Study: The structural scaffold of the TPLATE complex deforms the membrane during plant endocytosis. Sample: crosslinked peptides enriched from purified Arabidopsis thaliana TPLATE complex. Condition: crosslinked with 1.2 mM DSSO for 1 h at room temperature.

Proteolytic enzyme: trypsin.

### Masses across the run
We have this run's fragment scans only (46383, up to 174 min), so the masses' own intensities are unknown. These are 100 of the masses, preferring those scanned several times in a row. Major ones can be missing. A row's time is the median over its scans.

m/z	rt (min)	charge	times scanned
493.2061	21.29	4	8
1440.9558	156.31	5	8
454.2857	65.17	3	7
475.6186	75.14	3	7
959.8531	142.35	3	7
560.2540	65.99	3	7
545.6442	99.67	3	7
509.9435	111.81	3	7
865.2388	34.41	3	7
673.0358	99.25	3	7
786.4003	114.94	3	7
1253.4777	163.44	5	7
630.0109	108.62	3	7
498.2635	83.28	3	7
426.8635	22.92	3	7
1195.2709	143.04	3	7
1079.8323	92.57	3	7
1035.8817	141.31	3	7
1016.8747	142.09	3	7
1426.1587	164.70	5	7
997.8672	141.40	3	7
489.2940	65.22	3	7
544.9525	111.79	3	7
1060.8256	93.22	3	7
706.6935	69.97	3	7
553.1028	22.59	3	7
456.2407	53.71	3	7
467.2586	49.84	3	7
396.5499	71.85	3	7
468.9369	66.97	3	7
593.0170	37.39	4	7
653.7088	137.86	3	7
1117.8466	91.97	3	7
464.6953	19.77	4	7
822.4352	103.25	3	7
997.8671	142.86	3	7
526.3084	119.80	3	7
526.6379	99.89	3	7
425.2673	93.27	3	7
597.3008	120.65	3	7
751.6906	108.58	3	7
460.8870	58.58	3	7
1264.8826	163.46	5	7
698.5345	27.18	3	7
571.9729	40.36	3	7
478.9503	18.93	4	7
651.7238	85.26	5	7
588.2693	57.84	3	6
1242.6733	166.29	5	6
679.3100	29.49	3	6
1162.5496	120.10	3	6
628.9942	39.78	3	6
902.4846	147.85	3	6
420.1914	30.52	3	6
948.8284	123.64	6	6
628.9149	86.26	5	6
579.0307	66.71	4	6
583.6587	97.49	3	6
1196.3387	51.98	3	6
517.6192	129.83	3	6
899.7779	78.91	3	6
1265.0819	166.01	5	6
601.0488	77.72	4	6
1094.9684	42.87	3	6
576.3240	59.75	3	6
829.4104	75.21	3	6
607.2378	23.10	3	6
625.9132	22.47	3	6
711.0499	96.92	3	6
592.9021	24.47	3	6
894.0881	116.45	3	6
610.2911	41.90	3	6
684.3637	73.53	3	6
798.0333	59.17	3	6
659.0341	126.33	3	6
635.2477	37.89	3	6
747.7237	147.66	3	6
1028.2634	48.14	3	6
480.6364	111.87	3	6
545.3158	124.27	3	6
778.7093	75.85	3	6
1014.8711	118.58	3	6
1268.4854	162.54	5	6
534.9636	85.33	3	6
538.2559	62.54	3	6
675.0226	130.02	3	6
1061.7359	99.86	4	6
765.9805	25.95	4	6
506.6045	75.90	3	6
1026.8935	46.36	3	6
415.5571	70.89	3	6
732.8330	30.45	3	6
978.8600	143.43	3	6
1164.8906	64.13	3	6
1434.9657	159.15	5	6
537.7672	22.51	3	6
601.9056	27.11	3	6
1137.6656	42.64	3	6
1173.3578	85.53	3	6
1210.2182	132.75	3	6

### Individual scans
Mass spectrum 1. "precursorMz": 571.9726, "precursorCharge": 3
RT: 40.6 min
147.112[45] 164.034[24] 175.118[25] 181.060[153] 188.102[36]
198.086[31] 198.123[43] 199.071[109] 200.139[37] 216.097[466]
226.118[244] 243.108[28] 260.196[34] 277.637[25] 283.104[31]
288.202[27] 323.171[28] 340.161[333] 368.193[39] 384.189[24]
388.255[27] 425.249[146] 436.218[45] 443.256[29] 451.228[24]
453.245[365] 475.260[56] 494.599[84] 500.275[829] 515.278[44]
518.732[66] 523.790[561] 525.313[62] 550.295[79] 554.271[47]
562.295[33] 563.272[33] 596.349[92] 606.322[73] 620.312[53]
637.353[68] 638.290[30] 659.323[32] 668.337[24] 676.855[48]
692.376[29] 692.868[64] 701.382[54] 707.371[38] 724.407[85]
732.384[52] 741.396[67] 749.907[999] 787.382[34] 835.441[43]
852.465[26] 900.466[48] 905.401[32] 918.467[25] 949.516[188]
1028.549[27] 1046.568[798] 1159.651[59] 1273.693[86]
Best match: SQPQNLPPQQAHQLK - very strong
Ions assigned:
m/z 147.112: y1
m/z 188.102: a2
m/z 198.086: b2-H2O
m/z 198.123: int. QP-CO
m/z 199.071: b2-NH3
m/z 216.097: b2
m/z 226.118: int. QP
m/z 243.108: int. QN
m/z 260.196: y2
m/z 323.171: int. PPQ
m/z 340.161: int. PQN
m/z 388.255: y3
m/z 451.228: int. PPQQ
m/z 453.245: int. PQNL
m/z 475.260: y8++
m/z 500.275: y13+++
m/z 515.278: y9-NH3++
m/z 523.790: y9++
m/z 525.313: y4
m/z 550.295: int. PQNLP
m/z 596.349: y5
m/z 637.353: y11++
m/z 659.323: int. PPQQAH
m/z 668.337: b6
m/z 692.868: y12-NH3++
m/z 701.382: y12++
m/z 724.407: y6
m/z 741.396: y13-NH3++
m/z 749.907: y13++
m/z 835.441: y7-NH3
m/z 852.465: y7
m/z 949.516: y8
m/z 1046.568: y9
m/z 1159.651: y10
m/z 1273.693: y11

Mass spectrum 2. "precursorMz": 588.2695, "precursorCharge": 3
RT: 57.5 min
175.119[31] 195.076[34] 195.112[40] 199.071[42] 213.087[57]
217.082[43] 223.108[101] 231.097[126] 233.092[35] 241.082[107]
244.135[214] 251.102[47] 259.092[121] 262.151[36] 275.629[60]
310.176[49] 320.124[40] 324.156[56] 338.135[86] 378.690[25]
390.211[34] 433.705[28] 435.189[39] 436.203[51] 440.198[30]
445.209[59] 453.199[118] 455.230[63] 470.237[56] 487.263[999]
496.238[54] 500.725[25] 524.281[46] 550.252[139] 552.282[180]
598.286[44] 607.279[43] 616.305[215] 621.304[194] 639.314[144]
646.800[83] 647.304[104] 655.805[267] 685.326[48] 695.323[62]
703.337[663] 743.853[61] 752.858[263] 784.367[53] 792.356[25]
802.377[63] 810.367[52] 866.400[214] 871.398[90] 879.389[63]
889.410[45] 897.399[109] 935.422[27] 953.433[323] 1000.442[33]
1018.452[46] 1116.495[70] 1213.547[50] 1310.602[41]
Best match: EEPPPPYSYSEPQSR - very strong
Ions assigned:
m/z 175.119: y1
m/z 195.112: int. PP
m/z 199.071: int. SE-H2O
m/z 217.082: int. SE
m/z 223.108: int. YS-CO
m/z 231.097: a2
m/z 233.092: int. YS-H2O
m/z 241.082: b2-H2O
m/z 244.135: y4++
m/z 251.102: int. YS
m/z 259.092: b2
m/z 262.151: y2
m/z 324.156: int. EPP
m/z 338.135: b3-H2O
m/z 390.211: y3
m/z 433.705: y7++
m/z 435.189: b4-H2O
m/z 445.209: int. PPYS
m/z 453.199: b4
m/z 455.230: int. PPPY
m/z 470.237: y4-NH3
m/z 487.263: y4
m/z 550.252: b5
m/z 552.282: int. PPPPY
m/z 607.279: y10++
m/z 616.305: y5
m/z 639.314: int. PPPPYS
m/z 646.800: y11-H2O++
m/z 647.304: b6
m/z 655.805: y11++
m/z 685.326: y6-H2O
m/z 695.323: y12-H2O++
m/z 703.337: y6
m/z 743.853: y13-H2O++
m/z 752.858: y13++
m/z 792.356: b7-H2O
m/z 810.367: b7
m/z 866.400: y7
m/z 879.389: b8-H2O
m/z 897.399: b8
m/z 935.422: y8-H2O
m/z 953.433: y8
m/z 1116.495: y9
m/z 1213.547: y10
m/z 1310.602: y11

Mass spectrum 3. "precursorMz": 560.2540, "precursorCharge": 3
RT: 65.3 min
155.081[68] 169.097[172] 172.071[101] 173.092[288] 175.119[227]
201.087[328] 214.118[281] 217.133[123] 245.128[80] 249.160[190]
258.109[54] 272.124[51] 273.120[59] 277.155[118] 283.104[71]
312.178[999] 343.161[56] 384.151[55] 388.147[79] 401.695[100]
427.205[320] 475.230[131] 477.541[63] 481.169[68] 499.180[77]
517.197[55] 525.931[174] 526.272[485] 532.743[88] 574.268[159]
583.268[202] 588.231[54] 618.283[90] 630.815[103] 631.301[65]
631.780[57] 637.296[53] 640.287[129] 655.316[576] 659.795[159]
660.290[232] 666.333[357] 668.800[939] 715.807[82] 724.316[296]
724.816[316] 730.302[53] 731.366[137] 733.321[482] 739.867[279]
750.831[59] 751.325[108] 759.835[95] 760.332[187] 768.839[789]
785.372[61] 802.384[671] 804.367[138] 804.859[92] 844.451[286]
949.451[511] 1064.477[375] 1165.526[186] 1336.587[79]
Best match: AAAEGNTDFFEVDHR - very strong
Ions assigned:
m/z 172.071: int. GN
m/z 173.092: int. AE-CO
m/z 175.119: y1
m/z 201.087: int. AE
m/z 214.118: b3
m/z 258.109: int. AEG
m/z 272.124: int. AAE
m/z 273.120: int. GNT
m/z 312.178: y2
m/z 343.161: b4
m/z 388.147: int. GNTD
m/z 401.695: y6++
m/z 427.205: y3
m/z 475.230: y7++
m/z 526.272: y4
m/z 532.743: y8++
m/z 583.268: y9++
m/z 631.780: y10-NH3++
m/z 640.287: y10++
m/z 655.316: y5
m/z 659.795: y11-H2O++
m/z 660.290: y11-NH3++
m/z 668.800: y11++
m/z 724.316: y12-H2O++
m/z 724.816: y12-H2O++ M+1
m/z 730.302: b8
m/z 733.321: y12++
m/z 759.835: y13-H2O++
m/z 760.332: y13-NH3++
m/z 768.839: y13++
m/z 802.384: y6
m/z 949.451: y7
m/z 1064.477: y8
m/z 1165.526: y9
m/z 1336.587: y11

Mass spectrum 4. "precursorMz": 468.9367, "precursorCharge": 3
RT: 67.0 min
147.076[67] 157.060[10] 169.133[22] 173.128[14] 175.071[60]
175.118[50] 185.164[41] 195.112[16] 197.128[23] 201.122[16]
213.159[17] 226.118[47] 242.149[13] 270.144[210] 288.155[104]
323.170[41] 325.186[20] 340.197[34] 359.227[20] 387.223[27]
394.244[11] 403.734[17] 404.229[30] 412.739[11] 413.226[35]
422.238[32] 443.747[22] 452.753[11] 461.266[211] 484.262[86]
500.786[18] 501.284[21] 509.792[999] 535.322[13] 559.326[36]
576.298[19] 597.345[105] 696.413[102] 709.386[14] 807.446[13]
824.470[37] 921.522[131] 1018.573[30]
Best match: SSLVPPQVLATHR - very strong
Ions assigned:
m/z 147.076: a2
m/z 157.060: b2-H2O
m/z 169.133: int. VP-CO
m/z 173.128: int. SL-CO
m/z 175.071: b2
m/z 175.118: y1
m/z 185.164: int. LV-CO
m/z 195.112: int. PP
m/z 197.128: int. VP
m/z 201.122: int. SL
m/z 213.159: int. LV
m/z 226.118: int. PQ
m/z 270.144: b3-H2O
m/z 288.155: b3
m/z 323.170: int. PPQ
m/z 325.186: int. PQV
m/z 340.197: y6-NH3++
m/z 359.227: a4
m/z 387.223: b4
m/z 403.734: y7-H2O++
m/z 404.229: y7-NH3++
m/z 412.739: y7++
m/z 413.226: y3
m/z 422.238: int. VPPQ
m/z 452.753: y8-NH3++
m/z 461.266: y8++
m/z 484.262: y4
m/z 500.786: y9-H2O++
m/z 501.284: y9-H2O++ M+1
m/z 509.792: y9++
m/z 535.322: int. PPQVL
m/z 559.326: y10++
m/z 597.345: y5
m/z 696.413: y6
m/z 709.386: b7
m/z 807.446: y7-NH3
m/z 824.470: y7
m/z 1018.573: y9

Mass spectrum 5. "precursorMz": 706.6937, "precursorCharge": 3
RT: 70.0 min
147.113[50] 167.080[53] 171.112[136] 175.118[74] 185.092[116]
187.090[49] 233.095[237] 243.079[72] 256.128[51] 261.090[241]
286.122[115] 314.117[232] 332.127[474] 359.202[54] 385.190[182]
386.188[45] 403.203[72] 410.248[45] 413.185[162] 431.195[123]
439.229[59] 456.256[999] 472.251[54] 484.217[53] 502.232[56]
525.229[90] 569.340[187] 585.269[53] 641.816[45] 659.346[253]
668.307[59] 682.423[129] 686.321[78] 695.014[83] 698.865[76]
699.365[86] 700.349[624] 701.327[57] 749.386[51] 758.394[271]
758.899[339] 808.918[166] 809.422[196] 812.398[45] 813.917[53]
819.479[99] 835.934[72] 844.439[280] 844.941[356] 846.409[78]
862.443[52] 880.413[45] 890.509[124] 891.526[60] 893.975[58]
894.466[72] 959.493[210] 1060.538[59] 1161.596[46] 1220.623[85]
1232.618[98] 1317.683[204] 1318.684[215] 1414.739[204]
Best match: EMAVATTPPSQDAHLLPPSR - very strong
Ions assigned:
m/z 167.080: int. PS-H2O
m/z 171.112: int. AV
m/z 175.118: y1
m/z 185.092: int. PS
m/z 233.095: a2
m/z 243.079: b2-H2O
m/z 261.090: b2
m/z 314.117: b3-H2O
m/z 332.127: b3
m/z 359.202: y3
m/z 410.248: y7++
m/z 413.185: b4-H2O
m/z 431.195: b4
m/z 439.229: y4-NH3
m/z 456.256: y4
m/z 484.217: b5-H2O
m/z 502.232: b5
m/z 525.229: int. PPSQD
m/z 569.340: y5
m/z 585.269: b6-H2O
m/z 659.346: y12++
m/z 682.423: y6
m/z 686.321: b7-H2O
m/z 698.865: y13-H2O++
m/z 699.365: y13-NH3++
m/z 749.386: y14-H2O++
m/z 758.394: y14++
m/z 758.899: y14++ M+1
m/z 808.918: y15++
m/z 809.422: y15++ M+1
m/z 819.479: y7
m/z 835.934: y16-NH3++
m/z 844.439: y16++
m/z 844.941: y16++ M+1
m/z 880.413: b9-H2O
m/z 890.509: y8
m/z 893.975: y17++
m/z 1220.623: y11
m/z 1317.683: y12
m/z 1318.684: y12 M+1
m/z 1414.739: y13

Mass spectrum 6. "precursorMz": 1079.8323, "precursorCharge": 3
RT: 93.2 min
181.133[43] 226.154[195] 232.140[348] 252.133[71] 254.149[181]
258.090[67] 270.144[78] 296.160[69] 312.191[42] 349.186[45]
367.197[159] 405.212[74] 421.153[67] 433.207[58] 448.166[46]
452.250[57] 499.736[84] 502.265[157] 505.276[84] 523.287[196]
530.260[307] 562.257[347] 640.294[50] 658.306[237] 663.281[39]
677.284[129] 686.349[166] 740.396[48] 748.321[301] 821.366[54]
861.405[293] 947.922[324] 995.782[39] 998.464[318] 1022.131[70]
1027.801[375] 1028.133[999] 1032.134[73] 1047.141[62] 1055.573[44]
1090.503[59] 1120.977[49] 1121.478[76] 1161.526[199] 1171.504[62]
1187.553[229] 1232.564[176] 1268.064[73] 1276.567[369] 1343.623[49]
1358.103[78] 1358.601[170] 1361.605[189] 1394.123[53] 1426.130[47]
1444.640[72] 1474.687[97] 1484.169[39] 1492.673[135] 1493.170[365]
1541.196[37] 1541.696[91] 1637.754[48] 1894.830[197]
Best match: (cam)-VPPTAYPLTGSSDPC(cam)YIEAYHLADTNDGR - moderate
Ions assigned:
m/z 226.154: a2
m/z 232.140: y2
m/z 252.133: int. PTA-H2O
m/z 254.149: b2
m/z 258.090: int. PC(cam)
m/z 270.144: int. PTA
m/z 296.160: int. PPT
m/z 312.191: int. PLT
m/z 367.197: int. PPTA
m/z 421.153: int. PC(cam)Y
m/z 433.207: int. PTAY
m/z 452.250: b4
m/z 499.736: y9++
m/z 505.276: b5-H2O
m/z 523.287: b5
m/z 530.260: int. PPTAY
m/z 562.257: y5
m/z 663.281: int. PC(cam)YIE
m/z 677.284: y6
m/z 686.349: b6
m/z 748.321: y7
m/z 861.405: y8
m/z 947.922: y16++
m/z 998.464: y9
m/z 1027.801: y28+++
m/z 1028.133: y28+++ M+1
m/z 1120.977: y20++
m/z 1121.478: y20++ M+1
m/z 1161.526: y10
m/z 1171.504: y21++
m/z 1232.564: y11
m/z 1268.064: y23-NH3++
m/z 1276.567: y23++
m/z 1358.103: y24++
m/z 1358.601: y24++ M+1
m/z 1361.605: y12
m/z 1474.687: y13
m/z 1484.169: y27-NH3++
m/z 1492.673: y27++
m/z 1493.170: y27++ M+1
m/z 1541.196: y28++
m/z 1541.696: y28++ M+1
m/z 1637.754: y14
m/z 1894.830: y16

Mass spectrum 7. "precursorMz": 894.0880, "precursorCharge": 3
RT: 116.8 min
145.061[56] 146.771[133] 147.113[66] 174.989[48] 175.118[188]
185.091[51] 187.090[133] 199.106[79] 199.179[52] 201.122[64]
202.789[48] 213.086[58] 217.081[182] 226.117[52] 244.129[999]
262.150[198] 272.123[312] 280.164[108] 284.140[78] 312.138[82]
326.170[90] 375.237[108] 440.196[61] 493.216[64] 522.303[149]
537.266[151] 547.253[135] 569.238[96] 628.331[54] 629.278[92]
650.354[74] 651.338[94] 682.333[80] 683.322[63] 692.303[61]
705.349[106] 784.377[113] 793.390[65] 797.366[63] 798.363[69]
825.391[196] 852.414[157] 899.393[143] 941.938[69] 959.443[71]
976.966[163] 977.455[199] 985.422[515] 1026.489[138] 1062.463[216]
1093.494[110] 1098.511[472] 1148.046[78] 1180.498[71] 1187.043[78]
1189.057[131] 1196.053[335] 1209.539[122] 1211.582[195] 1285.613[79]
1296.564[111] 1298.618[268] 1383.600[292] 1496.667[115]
Best match: TDSPDLVASLNALSSFYDENSAHAR - very strong
Ions assigned:
m/z 175.118: y1
m/z 217.081: b2
m/z 326.170: int. PDL
m/z 629.278: b6
m/z 692.303: y12++
m/z 784.377: y7
m/z 899.393: y8
m/z 976.966: y18++
m/z 1026.489: y19++
m/z 1062.463: y9
m/z 1189.057: y22++
m/z 1209.539: y10
m/z 1296.564: y11
m/z 1383.600: y12
m/z 1496.667: y13

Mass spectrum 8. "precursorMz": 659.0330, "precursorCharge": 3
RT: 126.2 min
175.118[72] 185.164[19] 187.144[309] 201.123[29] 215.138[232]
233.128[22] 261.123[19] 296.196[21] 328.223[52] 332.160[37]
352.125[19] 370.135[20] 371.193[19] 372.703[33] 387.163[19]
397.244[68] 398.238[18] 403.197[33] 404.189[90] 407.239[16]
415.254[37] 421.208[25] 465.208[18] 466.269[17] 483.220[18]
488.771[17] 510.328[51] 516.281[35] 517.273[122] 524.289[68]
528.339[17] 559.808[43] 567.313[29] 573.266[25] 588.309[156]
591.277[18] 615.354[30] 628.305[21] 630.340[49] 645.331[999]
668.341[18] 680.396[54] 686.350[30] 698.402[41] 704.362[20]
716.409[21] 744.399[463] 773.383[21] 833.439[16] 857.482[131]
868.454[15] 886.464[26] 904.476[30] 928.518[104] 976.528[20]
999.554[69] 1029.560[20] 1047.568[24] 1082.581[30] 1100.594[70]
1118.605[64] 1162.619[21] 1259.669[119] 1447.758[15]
Best match: TILSISTPYAALVGALNDR - very strong
Ions assigned:
m/z 175.118: y1
m/z 187.144: a2
m/z 201.123: int. LS
m/z 215.138: b2
m/z 233.128: int. PY-CO
m/z 261.123: int. PY
m/z 328.223: b3
m/z 332.160: int. PYA
m/z 372.703: y7++
m/z 387.163: y3-NH3
m/z 397.244: b4-H2O
m/z 403.197: int. PYAA
m/z 404.189: y3
m/z 415.254: b4
m/z 510.328: b5-H2O
m/z 516.281: int. PYAAL
m/z 517.273: y4
m/z 528.339: b5
m/z 588.309: y5
m/z 615.354: int. PYAALV
m/z 628.305: y6-NH3
m/z 630.340: y12++
m/z 645.331: y6
m/z 698.402: b7-H2O
m/z 744.399: y7
m/z 857.482: y8
m/z 928.518: y9
m/z 976.528: b9
m/z 999.554: y10
m/z 1029.560: b10-H2O
m/z 1047.568: b10
m/z 1100.594: b11-H2O
m/z 1118.605: b11
m/z 1162.619: y11
m/z 1259.669: y12
m/z 1447.758: y14

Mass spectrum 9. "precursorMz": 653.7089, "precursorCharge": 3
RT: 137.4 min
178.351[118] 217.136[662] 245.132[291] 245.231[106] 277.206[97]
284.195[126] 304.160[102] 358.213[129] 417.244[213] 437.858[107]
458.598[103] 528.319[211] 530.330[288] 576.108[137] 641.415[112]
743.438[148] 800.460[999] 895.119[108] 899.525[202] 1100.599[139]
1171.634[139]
Best match: MILAVLFANSVGNVLIER - very strong
Ions assigned:
m/z 217.136: a2
m/z 245.132: b2
m/z 284.195: int. LAV
m/z 304.160: y2
m/z 358.213: b3
m/z 417.244: y3
m/z 528.319: b5
m/z 530.330: y4
m/z 743.438: y6
m/z 800.460: y7
m/z 899.525: y8
m/z 1100.599: y10
m/z 1171.634: y11

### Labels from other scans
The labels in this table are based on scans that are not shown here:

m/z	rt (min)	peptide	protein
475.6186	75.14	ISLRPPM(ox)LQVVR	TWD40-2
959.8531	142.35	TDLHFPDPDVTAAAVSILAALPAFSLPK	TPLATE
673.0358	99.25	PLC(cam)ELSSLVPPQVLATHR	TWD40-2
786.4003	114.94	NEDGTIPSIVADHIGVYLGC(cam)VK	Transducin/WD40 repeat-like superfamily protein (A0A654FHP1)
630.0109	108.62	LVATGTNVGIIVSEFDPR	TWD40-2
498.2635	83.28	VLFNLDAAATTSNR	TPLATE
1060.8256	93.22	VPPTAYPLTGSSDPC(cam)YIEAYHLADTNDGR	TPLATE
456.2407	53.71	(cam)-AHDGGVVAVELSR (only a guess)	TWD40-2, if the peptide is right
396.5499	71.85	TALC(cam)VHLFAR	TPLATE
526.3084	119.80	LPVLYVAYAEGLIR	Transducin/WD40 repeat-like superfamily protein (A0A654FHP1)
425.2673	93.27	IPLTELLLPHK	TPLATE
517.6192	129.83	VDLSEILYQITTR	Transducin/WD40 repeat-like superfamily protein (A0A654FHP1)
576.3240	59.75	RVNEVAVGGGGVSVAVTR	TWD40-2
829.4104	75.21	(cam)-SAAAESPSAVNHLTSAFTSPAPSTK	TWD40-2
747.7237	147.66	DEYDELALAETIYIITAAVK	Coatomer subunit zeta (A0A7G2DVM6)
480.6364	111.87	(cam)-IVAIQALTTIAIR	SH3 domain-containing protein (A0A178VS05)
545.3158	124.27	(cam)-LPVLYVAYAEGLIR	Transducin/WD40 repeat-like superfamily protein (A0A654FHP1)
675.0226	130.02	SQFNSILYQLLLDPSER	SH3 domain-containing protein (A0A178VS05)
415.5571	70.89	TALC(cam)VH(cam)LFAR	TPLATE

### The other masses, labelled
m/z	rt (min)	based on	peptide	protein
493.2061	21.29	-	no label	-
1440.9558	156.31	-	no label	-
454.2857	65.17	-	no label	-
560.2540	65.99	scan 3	AAAEGNTDFFEVDHR	hypothetical protein (A0A178UDG0)
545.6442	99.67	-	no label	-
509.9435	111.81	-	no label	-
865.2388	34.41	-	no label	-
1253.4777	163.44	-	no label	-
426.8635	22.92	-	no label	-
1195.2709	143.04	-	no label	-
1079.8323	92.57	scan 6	(cam)-VPPTAYPLTGSSDPC(cam)YIEAYHLADTNDGR (uncertain)	TPLATE, if the peptide is right
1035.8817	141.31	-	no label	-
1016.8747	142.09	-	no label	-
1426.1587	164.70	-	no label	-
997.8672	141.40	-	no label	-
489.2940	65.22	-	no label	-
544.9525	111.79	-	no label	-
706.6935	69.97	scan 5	EMAVATTPPSQDAHLLPPSR	RAF20
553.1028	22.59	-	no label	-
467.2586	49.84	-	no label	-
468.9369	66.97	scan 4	SSLVPPQVLATHR	TWD40-2
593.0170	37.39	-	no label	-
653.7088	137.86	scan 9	MILAVLFANSVGNVLIER	Coatomer subunit zeta (A0A7G2DVM6)
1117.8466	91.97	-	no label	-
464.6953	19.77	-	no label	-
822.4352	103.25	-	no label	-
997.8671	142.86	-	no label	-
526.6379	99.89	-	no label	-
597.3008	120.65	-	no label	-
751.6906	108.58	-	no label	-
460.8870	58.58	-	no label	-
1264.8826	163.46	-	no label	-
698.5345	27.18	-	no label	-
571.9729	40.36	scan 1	SQPQNLPPQQAHQLK	PB1 domain-containing protein (A0A654EQW2)
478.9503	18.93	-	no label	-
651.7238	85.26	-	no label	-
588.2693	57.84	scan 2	EEPPPPYSYSEPQSR	SH3 domain-containing protein (A0A178VS05)
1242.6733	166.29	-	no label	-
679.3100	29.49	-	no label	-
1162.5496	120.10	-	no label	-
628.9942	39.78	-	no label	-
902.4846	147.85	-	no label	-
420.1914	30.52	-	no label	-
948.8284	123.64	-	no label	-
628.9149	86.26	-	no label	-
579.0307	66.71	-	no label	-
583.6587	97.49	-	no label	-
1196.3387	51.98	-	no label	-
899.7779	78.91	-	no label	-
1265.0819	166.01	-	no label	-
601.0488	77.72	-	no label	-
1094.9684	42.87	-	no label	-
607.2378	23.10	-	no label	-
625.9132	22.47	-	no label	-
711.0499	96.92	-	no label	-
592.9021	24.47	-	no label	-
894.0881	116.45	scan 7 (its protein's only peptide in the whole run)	TDSPDLVASLNALSSFYDENSAHAR	COG6 (rests on one peptide)
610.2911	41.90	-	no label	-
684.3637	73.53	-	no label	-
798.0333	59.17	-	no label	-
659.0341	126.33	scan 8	TILSISTPYAALVGALNDR	Transducin/WD40 repeat-like superfamily protein (A0A654FHP1)
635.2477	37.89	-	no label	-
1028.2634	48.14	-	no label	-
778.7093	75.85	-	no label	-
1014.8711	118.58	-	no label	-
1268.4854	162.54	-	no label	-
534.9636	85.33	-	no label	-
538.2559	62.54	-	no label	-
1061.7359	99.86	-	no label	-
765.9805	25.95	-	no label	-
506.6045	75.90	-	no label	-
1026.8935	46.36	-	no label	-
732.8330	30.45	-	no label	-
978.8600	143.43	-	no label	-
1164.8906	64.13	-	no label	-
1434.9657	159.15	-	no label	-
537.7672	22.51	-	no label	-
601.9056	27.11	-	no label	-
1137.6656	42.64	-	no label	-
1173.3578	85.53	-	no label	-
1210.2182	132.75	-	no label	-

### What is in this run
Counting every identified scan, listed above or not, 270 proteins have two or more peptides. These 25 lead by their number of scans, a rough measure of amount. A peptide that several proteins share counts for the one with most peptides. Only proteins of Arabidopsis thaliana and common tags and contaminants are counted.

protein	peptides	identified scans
Transducin/WD40 repeat-like superfamily protein (TWD40-2, F4KIH8)	122	493
Protein TPLATE (TPLATE, F4J8D3)	122	453
Transducin/WD40 repeat-like superfamily protein (AN1_LOCUS15418, A0A654FHP1)	108	325
SH3 domain-containing protein (AXX17_At2g06100, A0A178VS05)	73	291
Calcium-binding EF hand family protein (AN1_LOCUS2300, A0A654ECX6)	52	173
hypothetical protein (AXX17_At5g56720, A0A178UDG0)	42	114
Phosphatidylinositol 3-and 4-kinase family protein with FAT domain-containing protein (TRA1A, F4IPJ1)	66	105
Calcium-binding EF hand family protein (ATEH1, Q9LM78)	29	90
RAF-like serine/threonine-protein kinase 20 (RAF20, Q9SAJ2)	33	87
Flocculation protein (DUF1296) (At3g07660, Q0WUY5)	23	73
Acetyl-CoA carboxylase 2 (ACC2, F4I1L3)	39	64
DEAD-box ATP-dependent RNA helicase 37 (RH37, Q84W89)	16	47
Nuclear transport factor 2 (NTF2, Q9FME2)	19	46
Uncharacterized protein (AXX17_At3g44550, A0A178V8C7)	28	45
Tubulin alpha-2 chain (TUBA2, B9DGT7)	15	42
Spliceosome-associated protein 130 A (SAP130A, P0DKL4)	23	41
Biotin carboxylase, chloroplastic (CAC2, O04983)	15	39
Protein RRC1 (RRC1, Q9C5J3)	21	38
Tubulin beta-9 chain (TUBB9, P29517)	20	38
Protein kinase domain-containing protein (At1g16270, A0A5S9UQU0)	18	37
PB1 domain-containing protein (AN1_LOCUS7164, A0A654EQW2)	11	33
Eukaryotic translation initiation factor 4G (EIF4G, Q76E23)	23	32
Coatomer subunit zeta (AT9943_LOCUS1327, A0A7G2DVM6)	9	30
Heat shock 70 kDa protein 1 (HSP70-1, P22953)	16	28
Keratin, type II cytoskeletal 1 (KRT1, P04264, Homo sapiens), a common contaminant	16	27